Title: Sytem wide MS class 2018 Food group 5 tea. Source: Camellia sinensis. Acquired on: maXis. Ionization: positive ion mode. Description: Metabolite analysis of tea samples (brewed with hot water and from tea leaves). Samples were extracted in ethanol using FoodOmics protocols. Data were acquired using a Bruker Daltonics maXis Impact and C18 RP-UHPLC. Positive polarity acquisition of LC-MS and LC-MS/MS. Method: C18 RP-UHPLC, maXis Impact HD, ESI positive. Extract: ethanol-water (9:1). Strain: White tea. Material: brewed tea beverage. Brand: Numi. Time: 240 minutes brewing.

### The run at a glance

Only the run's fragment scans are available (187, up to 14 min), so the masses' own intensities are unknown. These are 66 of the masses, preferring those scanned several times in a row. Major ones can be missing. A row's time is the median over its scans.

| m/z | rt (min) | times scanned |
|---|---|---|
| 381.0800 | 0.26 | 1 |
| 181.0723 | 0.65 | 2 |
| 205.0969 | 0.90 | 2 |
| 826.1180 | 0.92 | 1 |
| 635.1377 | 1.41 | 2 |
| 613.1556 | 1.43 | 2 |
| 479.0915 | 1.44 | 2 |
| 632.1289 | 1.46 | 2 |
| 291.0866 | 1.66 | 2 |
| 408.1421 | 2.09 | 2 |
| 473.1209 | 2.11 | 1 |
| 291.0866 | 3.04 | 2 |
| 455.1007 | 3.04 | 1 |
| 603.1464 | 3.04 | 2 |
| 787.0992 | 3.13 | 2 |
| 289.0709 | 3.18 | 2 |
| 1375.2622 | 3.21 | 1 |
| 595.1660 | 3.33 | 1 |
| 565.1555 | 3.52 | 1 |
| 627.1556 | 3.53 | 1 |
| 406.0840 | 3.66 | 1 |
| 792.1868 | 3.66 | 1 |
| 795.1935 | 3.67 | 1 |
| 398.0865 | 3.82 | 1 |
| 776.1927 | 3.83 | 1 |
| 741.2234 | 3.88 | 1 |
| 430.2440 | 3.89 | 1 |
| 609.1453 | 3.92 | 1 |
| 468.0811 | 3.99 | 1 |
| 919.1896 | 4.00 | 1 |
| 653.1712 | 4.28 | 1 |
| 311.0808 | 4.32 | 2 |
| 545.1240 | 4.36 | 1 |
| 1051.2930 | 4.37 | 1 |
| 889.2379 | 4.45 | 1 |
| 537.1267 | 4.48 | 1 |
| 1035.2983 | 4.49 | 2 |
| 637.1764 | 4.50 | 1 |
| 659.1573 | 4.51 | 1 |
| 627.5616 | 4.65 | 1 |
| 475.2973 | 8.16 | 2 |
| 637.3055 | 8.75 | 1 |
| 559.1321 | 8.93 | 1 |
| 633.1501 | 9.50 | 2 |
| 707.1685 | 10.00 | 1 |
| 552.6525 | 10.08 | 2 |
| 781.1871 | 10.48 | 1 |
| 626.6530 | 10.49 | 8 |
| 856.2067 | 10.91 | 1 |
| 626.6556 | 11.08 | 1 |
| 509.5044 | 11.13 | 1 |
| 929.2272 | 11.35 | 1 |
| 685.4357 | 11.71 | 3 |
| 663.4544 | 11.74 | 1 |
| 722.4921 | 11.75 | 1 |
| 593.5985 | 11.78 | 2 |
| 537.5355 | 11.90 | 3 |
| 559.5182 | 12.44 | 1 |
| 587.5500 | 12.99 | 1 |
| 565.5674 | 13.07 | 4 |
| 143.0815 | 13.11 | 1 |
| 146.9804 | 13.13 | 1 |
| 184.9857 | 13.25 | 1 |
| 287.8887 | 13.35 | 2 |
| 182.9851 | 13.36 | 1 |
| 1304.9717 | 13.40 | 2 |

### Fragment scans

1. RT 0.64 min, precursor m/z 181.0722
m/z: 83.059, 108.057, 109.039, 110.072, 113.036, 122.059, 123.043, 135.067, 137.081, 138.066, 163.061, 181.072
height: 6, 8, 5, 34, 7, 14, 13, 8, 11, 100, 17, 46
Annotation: Neutral formula C7H8N4O2 ([M+H]+); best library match Theobromine, SMILES Cn1cnc2c1c(=O)[nH]c(=O)n2C. (Organoheterocyclic compounds > Imidazopyrimidines).
Annotated peaks:
- 181.072 precursor
- 163.061 C7H7N4O+ (loss of H2O)
- 138.066 C6H8N3O+ (loss of HNCO)
- 135.067 C6H7N4+ (loss of CH2O2)
- 123.043 C5H5N3O+•
- 122.059 C5H6N4+•
- 110.072 C5H8N3+ (loss of C2HNO2)
- 109.039 C5H5N2O+ (loss of C2H4N2O)

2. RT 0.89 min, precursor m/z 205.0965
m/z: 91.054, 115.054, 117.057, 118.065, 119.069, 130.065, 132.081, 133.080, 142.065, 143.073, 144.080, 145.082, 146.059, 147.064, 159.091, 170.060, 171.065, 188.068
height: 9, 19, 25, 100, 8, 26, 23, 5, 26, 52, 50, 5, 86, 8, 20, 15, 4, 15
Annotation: Putatively Tryptophan (C11H12N2O2, [M+H]+): NC(Cc1c[nH]c2ccccc12)C(=O)O. Compound class: Indoles and derivatives.
Annotated peaks:
- 170.060 C11H8NO+ (loss of H2O + NH3)
- 159.091 C10H11N2+ tryptophan immonium
- 146.059 C9H8NO+ (loss of C2H5NO)
- 144.080 C10H10N+ (loss of CH3NO2)
- 143.073 C10H9N+•
- 142.065 C10H8N+ (loss of CH5NO2)
- 132.081 C9H10N+ (loss of C2H3NO2)
- 130.065 C9H8N+ indolylmethyl (quinolinium)
- 118.065 C8H8N+ (loss of C3H5NO2)
- 117.057 C8H7N+•
- 115.054 C9H7+ (loss of C2H6N2O2)
- 91.054 C7H7+

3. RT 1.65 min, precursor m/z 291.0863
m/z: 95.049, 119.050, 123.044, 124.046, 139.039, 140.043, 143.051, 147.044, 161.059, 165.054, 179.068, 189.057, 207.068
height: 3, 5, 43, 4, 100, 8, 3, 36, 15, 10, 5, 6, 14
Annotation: C15H14O6, seen as [M+H]+. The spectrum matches epicatechin, Oc1ccc(C2Oc3cc(O)cc(O)c3CC2O)cc1O (MSI level 2). Alternative with the same formula: 3`,4,4`,5,7-Pentahydroxyflavan (Oc1cc(O)c2c(c1)OC(c1ccc(O)c(O)c1)CC2O). Compound class: Phenylpropanoids and polyketides / Flavonoids.
Annotated peaks:
- 165.054 C9H9O3+
- 161.059 C10H9O2+
- 147.044 C9H7O2+
- 139.039 C7H7O3+
- 123.044 C7H7O2+
- 119.050 C8H7O+
- 95.049 C6H7O+

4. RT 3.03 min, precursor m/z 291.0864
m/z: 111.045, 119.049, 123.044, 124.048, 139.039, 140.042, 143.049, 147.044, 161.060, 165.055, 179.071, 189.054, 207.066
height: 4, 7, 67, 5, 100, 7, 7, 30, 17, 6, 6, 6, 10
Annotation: Level 2: epicatechin | C15H14O6 | [M+H]+ | Oc1cc(O)c2c(c1)OC(c1ccc(O)c(O)c1)C(O)C2 Alternative with the same formula: 3`,4,4`,5,7-Pentahydroxyflavan (Oc1cc(O)c2c(c1)OC(c1ccc(O)c(O)c1)CC2O). Belongs to Flavonoids.
Annotated peaks:
- 207.066 C11H11O4+ (loss of C4H4O2)
- 179.071 C10H11O3+
- 165.055 C9H9O3+
- 161.060 C10H9O2+
- 147.044 C9H7O2+
- 143.049 C10H7O+
- 139.039 C7H7O3+
- 123.044 C7H7O2+
- 119.049 C8H7O+
- 111.045 C6H7O2+

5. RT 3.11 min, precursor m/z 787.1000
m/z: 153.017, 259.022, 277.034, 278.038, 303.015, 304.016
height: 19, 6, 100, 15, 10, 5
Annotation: Likely formula C34H26O22 ([M+H]+, ion C34H27O22+). Confidence 0.97. Likely class: Tannins.
Annotated peaks:
- 277.034 C13H9O7+
Possible structures for C34H26O22 [M+H]+ (probability):
- Tellimagrandin I, O=C(OC1C(O)OC2COC(=O)c3cc(O)c(O)c(O)c3-c3c(cc(O)c(O)c3O)C(=O)OC2C1OC(=O)c1cc(O)c(O)c(O)c1)c1cc(O)c(O)c(O)c1, p=0.11
- O=C(OCC1OC(OC(=O)c2cc(O)c(O)c(O)c2)C(O)C2OC(=O)c3cc(O)c(O)c(O)c3-c3c(cc(O)c(O)c3O)C(=O)OC12)c1cc(O)c(O)c(O)c1, p=0.04
- other, p=0.85

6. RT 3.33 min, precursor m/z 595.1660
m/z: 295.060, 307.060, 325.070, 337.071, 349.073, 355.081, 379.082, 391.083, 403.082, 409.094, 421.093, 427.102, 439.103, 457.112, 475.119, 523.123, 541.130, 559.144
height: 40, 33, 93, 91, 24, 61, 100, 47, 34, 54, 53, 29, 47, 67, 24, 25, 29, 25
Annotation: [M+H]+, C27H30O15, O=c1cc(-c2ccc(O)cc2)oc2c(C3OC(CO)C(O)C(O)C3O)c(O)c(C3OC(CO)C(O)C(O)C3O)c(O)c12, Vicenin 2 [level 2] The spectrum does not separate it from 5,7-dihydroxy-3-(4-hydroxyphenyl)-6,8-bis[3,4,5-trihydroxy-6-(hydroxymethyl)oxan-2-yl]chromen-4-one (O=c1c(-c2ccc(O)cc2)coc2c(C3OC(CO)C(O)C(O)C3O)c(O)c(C3OC(CO)C(O)C(O)C3O)c(O)c12). Belongs to Phenylpropanoids and polyketides / Flavonoids.
Annotated peaks:
- 559.144 C27H27O13+ (loss of 2 H2O)
- 523.123 C27H23O11+
- 457.112 C23H21O10+
- 427.102 C22H19O9+
- 355.081 C19H15O7+
- 337.071 C19H13O6+
- 325.070 C18H13O6+
- 307.060 C18H11O5+
- 295.060 C17H11O5+

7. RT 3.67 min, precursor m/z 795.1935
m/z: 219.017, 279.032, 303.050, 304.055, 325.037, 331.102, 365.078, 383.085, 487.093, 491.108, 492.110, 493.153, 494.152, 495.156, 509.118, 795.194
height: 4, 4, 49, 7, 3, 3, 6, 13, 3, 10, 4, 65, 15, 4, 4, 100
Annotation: Likely formula C33H40O21 ([M+Na]+, ion C33H40NaO21+). Confidence 0.99. Likely class: Flavonoids.
Annotated peaks:
- 795.194 precursor
- 493.153 C18H30NaO14+
- 491.108 C12H27O20+
- 487.093 C16H23O17+
- 331.102 C14H19O9+
- 325.037 C8H14NaO12+
- 303.050 C15H11O7+
- 279.032 C7H12NaO10+
Possible structures for C33H40O21 [M+Na]+ (probability):
- quercetin-3-O-glc-1-3-rham-1-6-glucoside, CC1OC(OCC2OC(Oc3c(-c4ccc(O)c(O)c4)oc4cc(O)cc(O)c4c3=O)C(O)C(O)C2O)C(O)C(OC2OC(CO)C(O)C(O)C2O)C1O, p=0.11
- Quercetin 3-O-glucosylrutinoside, CC1OC(OCC2OC(Oc3c(-c4ccc(O)c(O)c4)oc4cc(O)cc(O)c4c3=O)C(O)C(O)C2O)C(O)C(O)C1OC1OC(CO)C(O)C(O)C1O, p=0.04
- other, p=0.85

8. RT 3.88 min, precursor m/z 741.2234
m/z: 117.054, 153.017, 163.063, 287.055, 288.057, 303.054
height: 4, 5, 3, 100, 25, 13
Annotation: Likely formula C33H40O19 ([M+H]+, ion C33H41O19+). Confidence 0.89. Likely class: Flavonoids. This scan alone may not settle the call.
Annotated peaks:
- 287.055 C15H11O6+
Possible structures for C33H40O19 [M+H]+ (probability):
- CC1OC(Oc2cc(O)c3c(=O)c(OC4OC(C)C(O)C(O)C4OC4OC(CO)C(O)C(O)C4O)c(-c4ccc(O)cc4)oc3c2)C(O)C(O)C1O, p=0.11
- CC1OC(Oc2cc(O)c3c(=O)c(OC4OC(C)C(OC5OC(CO)C(O)C(O)C5O)C(O)C4O)c(-c4ccc(O)cc4)oc3c2)C(O)C(O)C1O, p=0.10
- Kaempferol-3-Glucoside-2''-Rhamnoside-7-Rhamnoside, CC1OC(Oc2cc(O)c3c(=O)c(OC4OC(CO)C(O)C(O)C4OC4OC(C)C(O)C(O)C4O)c(-c4ccc(O)cc4)oc3c2)C(O)C(O)C1O, p=0.07
- CC1OC(Oc2c(-c3ccc(O)cc3)oc3cc(OC4OC(CO)C(O)C(O)C4OC4OC(C)C(O)C(O)C4O)cc(O)c3c2=O)C(O)C(O)C1O, p=0.07
- other, p=0.65

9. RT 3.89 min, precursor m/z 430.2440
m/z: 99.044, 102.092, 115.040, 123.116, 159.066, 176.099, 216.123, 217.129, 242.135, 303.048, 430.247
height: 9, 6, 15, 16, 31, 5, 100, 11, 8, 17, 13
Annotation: Likely COC(=O)CCC(=O)OCCN1C(C)(C)CC(OC(=O)CCC(=O)OC)CC1(C)C (C21H35NO8, [M+H]+). Confidence 0.77. Likely class: Carboxylic acids and derivatives.
Annotated peaks:
- 430.247 precursor
- 216.123 C10H18NO4+
- 159.066 C7H11O4+
- 123.116 C9H15+
- 115.040 C5H7O3+
- 102.092 C5H12NO+
- 99.044 C5H7O2+
Possible structures for C21H35NO8 [M+H]+ (probability):
- COC(=O)CCC(=O)OCCN1C(C)(C)CC(OC(=O)CCC(=O)OC)CC1(C)C, p=0.77
- other, p=0.23

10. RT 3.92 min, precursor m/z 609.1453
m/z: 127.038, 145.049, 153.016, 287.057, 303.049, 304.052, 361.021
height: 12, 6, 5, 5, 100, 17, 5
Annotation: [M+H]+ of C27H28O16; a weak lead is CC(O)(CC(=O)O)CC(=O)OCC1OC(Oc2c(-c3ccc(O)c(O)c3)oc3cc(O)cc(O)c3c2=O)C(O)C(O)C1O or something close to it. Confidence 0.52.
Annotated peaks:
- 303.049 C15H11O7+
- 145.049 C6H9O4+
- 127.038 C6H7O3+
Possible structures for C27H28O16 [M+H]+ (probability):
- CC(O)(CC(=O)O)CC(=O)OCC1OC(Oc2c(-c3ccc(O)c(O)c3)oc3cc(O)cc(O)c3c2=O)C(O)C(O)C1O, p=0.35
- other, p=0.65

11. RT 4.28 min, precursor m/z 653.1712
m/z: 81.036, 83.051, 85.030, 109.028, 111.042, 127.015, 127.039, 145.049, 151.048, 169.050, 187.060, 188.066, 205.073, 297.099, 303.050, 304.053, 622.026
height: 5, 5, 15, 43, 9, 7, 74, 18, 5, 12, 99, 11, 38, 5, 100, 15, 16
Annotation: Likely formula C29H32O17 ([M+H]+, ion C29H33O17+). Confidence 0.98. Likely class: Flavonoids.
Annotated peaks:
- 303.050 C15H11O7+
- 187.060 C8H11O5+
- 169.050 C8H9O4+
- 145.049 C6H9O4+
- 127.039 C6H7O3+
- 109.028 C6H5O2+
Possible structures for C29H32O17 [M+H]+ (probability):
- CC(=O)OCC1OC(OC2C(C)OC(Oc3c(-c4ccc(O)c(O)c4)oc4cc(O)cc(O)c4c3=O)C(O)C2O)C(O)C(O)C1O, p=0.11
- other, p=0.89

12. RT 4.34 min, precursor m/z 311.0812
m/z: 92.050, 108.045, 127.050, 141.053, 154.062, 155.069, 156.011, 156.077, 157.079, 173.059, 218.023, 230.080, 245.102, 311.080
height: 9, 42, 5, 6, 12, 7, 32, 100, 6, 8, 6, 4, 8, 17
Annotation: Likely Sulfadimethoxine, COc1cc(NS(=O)(=O)c2ccc(N)cc2)nc(OC)n1 (C12H14N4O4S, [M+H]+). Confidence 0.79. Likely class: Benzene and substituted derivatives.
Annotated peaks:
- 311.080 precursor
- 218.023 C6H8N3O4S+ (loss of C6H7N)
- 156.077 C6H10N3O2+
- 156.011 C6H6NO2S+
- 154.062 C6H8N3O2+
- 127.050 C5H7N2O2+
- 108.045 C6H6NO+
- 92.050 C6H6N+
Possible structures for C12H14N4O4S [M+H]+ (probability):
- Sulfadimethoxine, COc1cc(NS(=O)(=O)c2ccc(N)cc2)nc(OC)n1, p=0.79
- sulphamoprine, COc1cc(OC)nc(NS(=O)(=O)c2ccc(N)cc2)n1, p=0.09
- Sulfadoxine, COc1ncnc(NS(=O)(=O)c2ccc(N)cc2)c1OC, p=0.05
- other, p=0.07

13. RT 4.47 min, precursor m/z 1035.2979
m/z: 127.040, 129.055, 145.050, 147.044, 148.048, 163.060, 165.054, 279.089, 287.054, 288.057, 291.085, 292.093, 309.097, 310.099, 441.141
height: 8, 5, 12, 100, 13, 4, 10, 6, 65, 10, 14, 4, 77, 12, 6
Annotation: [M+H]+ of C47H54O26; a weak lead is CC1OC(OCC2OC(Oc3c(-c4ccc(O)cc4)oc4cc(O)cc(O)c4c3=O)C(OC(=O)C=Cc3ccc(O)cc3)C(OC3OCC(O)C(O)C3O)C2O)C(O)C(OC2OC(CO)C(O)C(O)C2O)C1O or something close to it. Confidence 0.53. Likely class: Flavonoids.
Annotated peaks:
- 441.141 C20H25O11+
- 309.097 C15H17O7+
- 291.085 C15H15O6+
- 287.054 C15H11O6+
- 165.054 C9H9O3+
- 147.044 C9H7O2+
- 145.050 C6H9O4+
- 129.055 C6H9O3+
- 127.040 C6H7O3+
Possible structures for C47H54O26 [M+H]+ (probability):
- CC1OC(OCC2OC(Oc3c(-c4ccc(O)cc4)oc4cc(O)cc(O)c4c3=O)C(OC(=O)C=Cc3ccc(O)cc3)C(OC3OCC(O)C(O)C3O)C2O)C(O)C(OC2OC(CO)C(O)C(O)C2O)C1O, p=0.40
- CC1OC(OCC2OC(Oc3c(-c4ccc(O)cc4)oc4cc(O)cc(O)c4c3=O)C(OC(=O)C=Cc3ccc(O)cc3)C(OC3OC(CO)C(O)C(O)C3O)C2O)C(O)C(OC2OCC(O)C(O)C2O)C1O (in silico), p=0.04
- other, p=0.56

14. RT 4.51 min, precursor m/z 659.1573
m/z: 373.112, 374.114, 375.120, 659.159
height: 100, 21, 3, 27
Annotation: [M+Na]+ of C29H32O16; a weak lead is CC(=O)OC1C(O)C(CO)OC(Oc2c(-c3ccc(O)cc3)oc3cc(O)cc(O)c3c2=O)C1OC1OC(C)C(O)C(O)C1O or something close to it. Confidence 0.52. Likely class: Flavonoids.

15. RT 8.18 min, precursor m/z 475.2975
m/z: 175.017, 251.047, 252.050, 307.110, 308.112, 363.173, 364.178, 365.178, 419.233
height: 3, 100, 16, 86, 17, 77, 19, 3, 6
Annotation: Likely formula C28H43O4P ([M+H]+, ion C28H44O4P+). Confidence 0.90. Likely class: Organic phosphoric acids and derivatives.
Annotated peaks:
- 419.233 C24H36O4P+ (loss of C4H8)
- 363.173 C20H28O4P+
- 307.110 C16H20O4P+
- 251.047 C12H12O4P+

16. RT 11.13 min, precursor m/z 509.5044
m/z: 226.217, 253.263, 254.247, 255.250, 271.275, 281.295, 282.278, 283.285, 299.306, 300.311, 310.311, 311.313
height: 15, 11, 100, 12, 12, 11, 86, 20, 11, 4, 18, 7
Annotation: [M+H]+ of C32H64N2O2; a weak lead is N-[2-(tetradecanoylamino)ethyl]hexadecanamide, CCCCCCCCCCCCCCCC(=O)NCCNC(=O)CCCCCCCCCCCCC or something close to it. Confidence 0.50. Likely class: Fatty Acyls.
Annotated peaks:
- 310.311 C20H40NO+
- 299.306 C18H39N2O+
- 281.295 C18H37N2+
- 271.275 C16H35N2O+
- 254.247 C16H32NO+
- 253.263 C16H33N2+
- 226.217 C14H28NO+

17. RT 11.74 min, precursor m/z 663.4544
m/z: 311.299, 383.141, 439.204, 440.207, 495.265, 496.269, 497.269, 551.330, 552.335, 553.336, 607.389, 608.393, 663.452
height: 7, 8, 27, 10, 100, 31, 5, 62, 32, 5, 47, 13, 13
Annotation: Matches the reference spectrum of Tris(2,4-di-tert-butylphenyl)phosphate. Formula C42H63O4P, ion [M+H]+, structure CC(C)(C)c1ccc(OP(=O)(Oc2ccc(C(C)(C)C)cc2C(C)(C)C)Oc2ccc(C(C)(C)C)cc2C(C)(C)C)c(C(C)(C)C)c1. Regioisomers cannot be ruled out by MS2. (Organic phosphoric acids and derivatives).
Annotated peaks:
- 663.452 precursor
- 552.335 C34H49O4P+•
- 551.330 C34H48O4P+
- 495.265 C30H40O4P+
- 439.204 C26H32O4P+
- 383.141 C22H24O4P+

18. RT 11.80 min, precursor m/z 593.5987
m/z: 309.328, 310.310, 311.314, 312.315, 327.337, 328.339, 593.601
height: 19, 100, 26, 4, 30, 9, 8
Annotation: [M+H]+ of C38H76N2O2; probably CCCCCCCCCCCCCCCCCC(=O)NCCNC(=O)CCCCCCCCCCCCCCCCC or a near isomer. Confidence 0.75. Likely class: Fatty Acyls.
Annotated peaks:
- 593.601 precursor
- 327.337 C20H43N2O+
- 310.310 C20H40NO+

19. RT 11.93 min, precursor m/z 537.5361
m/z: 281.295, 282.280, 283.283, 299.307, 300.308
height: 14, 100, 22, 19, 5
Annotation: [M+H]+ of C34H68N2O2; a weak lead is N-[2-(hexadecanoylamino)ethyl]hexadecanamide, CCCCCCCCCCCCCCCC(=O)NCCNC(=O)CCCCCCCCCCCCCCC or something close to it. Confidence 0.68. Likely class: Fatty Acyls.
Annotated peaks:
- 299.307 C18H39N2O+
- 282.280 C18H36NO+
- 281.295 C18H37N2+

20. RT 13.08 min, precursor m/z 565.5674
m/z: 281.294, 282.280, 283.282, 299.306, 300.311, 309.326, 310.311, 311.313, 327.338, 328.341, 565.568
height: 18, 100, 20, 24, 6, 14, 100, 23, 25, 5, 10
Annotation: [M+H]+ of C36H72N2O2; probably N-[2-(hexadecanoylamino)ethyl]octadecanamide, CCCCCCCCCCCCCCCCCC(=O)NCCNC(=O)CCCCCCCCCCCCCCC or a near isomer. Confidence 0.73. Likely class: Fatty Acyls.
Annotated peaks:
- 565.568 precursor
- 327.338 C20H43N2O+
- 310.311 C20H40NO+
- 309.326 C20H41N2+
- 299.306 C18H39N2O+
- 282.280 C18H36NO+

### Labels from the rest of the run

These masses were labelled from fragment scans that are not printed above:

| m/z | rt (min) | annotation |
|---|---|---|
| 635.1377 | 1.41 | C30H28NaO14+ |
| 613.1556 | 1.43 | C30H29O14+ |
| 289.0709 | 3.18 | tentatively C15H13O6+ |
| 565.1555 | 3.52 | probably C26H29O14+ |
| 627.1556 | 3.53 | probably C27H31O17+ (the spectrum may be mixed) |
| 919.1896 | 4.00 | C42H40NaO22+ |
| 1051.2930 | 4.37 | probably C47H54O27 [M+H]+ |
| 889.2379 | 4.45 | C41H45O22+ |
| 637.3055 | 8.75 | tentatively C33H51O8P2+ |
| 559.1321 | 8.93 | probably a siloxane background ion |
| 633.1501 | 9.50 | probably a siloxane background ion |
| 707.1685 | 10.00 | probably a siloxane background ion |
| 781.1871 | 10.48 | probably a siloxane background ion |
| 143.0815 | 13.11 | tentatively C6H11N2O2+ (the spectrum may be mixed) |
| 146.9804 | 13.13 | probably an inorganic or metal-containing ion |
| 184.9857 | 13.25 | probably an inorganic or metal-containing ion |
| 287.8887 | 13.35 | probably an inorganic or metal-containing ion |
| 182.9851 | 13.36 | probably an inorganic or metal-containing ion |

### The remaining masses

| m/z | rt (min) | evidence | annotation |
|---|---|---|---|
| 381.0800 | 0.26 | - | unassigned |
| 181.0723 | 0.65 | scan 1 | putatively Theobromine, C7H8N4O2 [M+H]+ |
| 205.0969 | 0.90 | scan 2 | putatively Tryptophan, C11H12N2O2 [M+H]+ |
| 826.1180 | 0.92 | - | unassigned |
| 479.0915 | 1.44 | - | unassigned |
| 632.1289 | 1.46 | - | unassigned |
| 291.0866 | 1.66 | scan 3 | putatively epicatechin or an isomer, C15H14O6 [M+H]+ |
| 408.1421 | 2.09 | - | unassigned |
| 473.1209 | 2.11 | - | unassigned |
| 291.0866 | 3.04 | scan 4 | putatively epicatechin or an isomer, C15H14O6 [M+H]+ |
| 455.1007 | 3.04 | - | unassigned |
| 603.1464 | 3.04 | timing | probably [2M+Na]+ of the molecule that gives 291.0866 (putatively epicatechin or an isomer) |
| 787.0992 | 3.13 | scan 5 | probably C34H26O22 [M+H]+ |
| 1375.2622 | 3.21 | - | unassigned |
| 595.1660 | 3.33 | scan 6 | putatively Vicenin 2 or an isomer, C27H30O15 [M+H]+ |
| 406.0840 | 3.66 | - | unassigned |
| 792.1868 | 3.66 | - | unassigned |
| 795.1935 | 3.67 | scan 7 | probably C33H40O21 [M+Na]+ |
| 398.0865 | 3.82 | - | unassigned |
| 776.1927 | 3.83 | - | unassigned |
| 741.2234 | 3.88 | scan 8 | probably C33H40O19 [M+H]+ |
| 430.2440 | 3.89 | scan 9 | likely COC(=O)CCC(=O)OCCN1C(C)(C)CC(OC(=O)CCC(=O)OC)CC1(C)C, C21H35NO8 [M+H]+, usually a lab contaminant |
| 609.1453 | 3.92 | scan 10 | tentatively CC(O)(CC(=O)O)CC(=O)OCC1OC(Oc2c(-c3ccc(O)c(O)c3)oc3cc(O)cc(O)c3c2=O)C(O)C(O)C1O or an isomer, C27H28O16 [M+H]+ |
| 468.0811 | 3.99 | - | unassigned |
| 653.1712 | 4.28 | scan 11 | probably C29H32O17 [M+H]+ |
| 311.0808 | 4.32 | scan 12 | likely Sulfadimethoxine, C12H14N4O4S [M+H]+, often an added standard |
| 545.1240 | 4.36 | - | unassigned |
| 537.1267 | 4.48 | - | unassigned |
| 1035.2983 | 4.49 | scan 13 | tentatively CC1OC(OCC2OC(Oc3c(-c4ccc(O)cc4)oc4cc(O)cc(O)c4c3=O)C(OC(=O)C=Cc3ccc(O)cc3)C(OC3OCC(O)C(O)C3O)C2O)C(O)C(OC2OC(CO)C(O)C(O)C2O)C1O or an isomer, C47H54O26 [M+H]+ |
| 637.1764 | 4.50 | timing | probably [M+H]+ of the molecule that gives 659.1573 (C29H32O16) |
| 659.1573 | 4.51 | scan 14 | tentatively CC(=O)OC1C(O)C(CO)OC(Oc2c(-c3ccc(O)cc3)oc3cc(O)cc(O)c3c2=O)C1OC1OC(C)C(O)C(O)C1O or an isomer, C29H32O16 [M+Na]+ |
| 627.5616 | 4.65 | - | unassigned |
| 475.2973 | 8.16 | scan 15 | probably C28H43O4P [M+H]+ |
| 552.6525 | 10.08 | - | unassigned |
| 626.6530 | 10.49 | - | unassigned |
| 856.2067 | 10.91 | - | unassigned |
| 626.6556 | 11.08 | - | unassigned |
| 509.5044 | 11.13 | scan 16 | tentatively N-[2-(tetradecanoylamino)ethyl]hexadecanamide or an isomer, C32H64N2O2 [M+H]+, usually a lab contaminant |
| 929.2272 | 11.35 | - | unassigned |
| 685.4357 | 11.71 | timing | probably [M+Na]+ of the molecule that gives 663.4544 (putatively Tris(2,4-di-tert-butylphenyl)phosphate), usually a lab contaminant |
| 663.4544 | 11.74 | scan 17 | putatively Tris(2,4-di-tert-butylphenyl)phosphate, C42H63O4P [M+H]+, usually a lab contaminant |
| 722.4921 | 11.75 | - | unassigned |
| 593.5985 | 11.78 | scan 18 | likely CCCCCCCCCCCCCCCCCC(=O)NCCNC(=O)CCCCCCCCCCCCCCCCC or an isomer, C38H76N2O2 [M+H]+, usually a lab contaminant |
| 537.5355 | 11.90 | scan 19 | tentatively N-[2-(hexadecanoylamino)ethyl]hexadecanamide or an isomer, C34H68N2O2 [M+H]+, usually a lab contaminant |
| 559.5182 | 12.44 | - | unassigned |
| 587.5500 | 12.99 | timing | probably [M+Na]+ of the molecule that gives 565.5674 (likely N-[2-(hexadecanoylamino)ethyl]octadecanamide or an isomer), usually a lab contaminant |
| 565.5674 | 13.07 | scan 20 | likely N-[2-(hexadecanoylamino)ethyl]octadecanamide or an isomer, C36H72N2O2 [M+H]+, usually a lab contaminant |
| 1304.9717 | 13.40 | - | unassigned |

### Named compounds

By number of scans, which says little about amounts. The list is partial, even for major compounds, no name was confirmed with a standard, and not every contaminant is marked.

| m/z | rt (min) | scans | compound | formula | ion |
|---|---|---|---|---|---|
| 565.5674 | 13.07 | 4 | likely N-[2-(hexadecanoylamino)ethyl]octadecanamide or an isomer, usually a lab contaminant | C36H72N2O2 | [M+H]+ |
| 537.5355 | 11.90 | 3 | tentatively N-[2-(hexadecanoylamino)ethyl]hexadecanamide or an isomer, usually a lab contaminant | C34H68N2O2 | [M+H]+ |
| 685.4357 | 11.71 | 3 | putatively Tris(2,4-di-tert-butylphenyl)phosphate, usually a lab contaminant | C42H63O4P | probably [M+Na]+ |
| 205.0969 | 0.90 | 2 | putatively Tryptophan | C11H12N2O2 | [M+H]+ |
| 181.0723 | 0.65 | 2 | putatively Theobromine | C7H8N4O2 | [M+H]+ |
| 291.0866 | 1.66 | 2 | putatively epicatechin or an isomer | C15H14O6 | [M+H]+ |
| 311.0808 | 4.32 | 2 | likely Sulfadimethoxine, often an added standard | C12H14N4O4S | [M+H]+ |
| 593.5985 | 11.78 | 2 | likely CCCCCCCCCCCCCCCCCC(=O)NCCNC(=O)CCCCCCCCCCCCCCCCC or an isomer, usually a lab contaminant | C38H76N2O2 | [M+H]+ |
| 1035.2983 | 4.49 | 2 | tentatively CC1OC(OCC2OC(Oc3c(-c4ccc(O)cc4)oc4cc(O)cc(O)c4c3=O)C(OC(=O)C=Cc3ccc(O)cc3)C(OC3OCC(O)C(O)C3O)C2O)C(O)C(OC2OC(CO)C(O)C(O)C2O)C1O or an isomer | C47H54O26 | [M+H]+ |
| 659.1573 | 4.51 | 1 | tentatively CC(=O)OC1C(O)C(CO)OC(Oc2c(-c3ccc(O)cc3)oc3cc(O)cc(O)c3c2=O)C1OC1OC(C)C(O)C(O)C1O or an isomer | C29H32O16 | [M+Na]+ |
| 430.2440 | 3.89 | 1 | likely COC(=O)CCC(=O)OCCN1C(C)(C)CC(OC(=O)CCC(=O)OC)CC1(C)C, usually a lab contaminant | C21H35NO8 | [M+H]+ |
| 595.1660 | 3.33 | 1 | putatively Vicenin 2 or an isomer | C27H30O15 | [M+H]+ |
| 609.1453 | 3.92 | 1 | tentatively CC(O)(CC(=O)O)CC(=O)OCC1OC(Oc2c(-c3ccc(O)c(O)c3)oc3cc(O)cc(O)c3c2=O)C(O)C(O)C1O or an isomer | C27H28O16 | [M+H]+ |
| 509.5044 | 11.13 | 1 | tentatively N-[2-(tetradecanoylamino)ethyl]hexadecanamide or an isomer, usually a lab contaminant | C32H64N2O2 | [M+H]+ |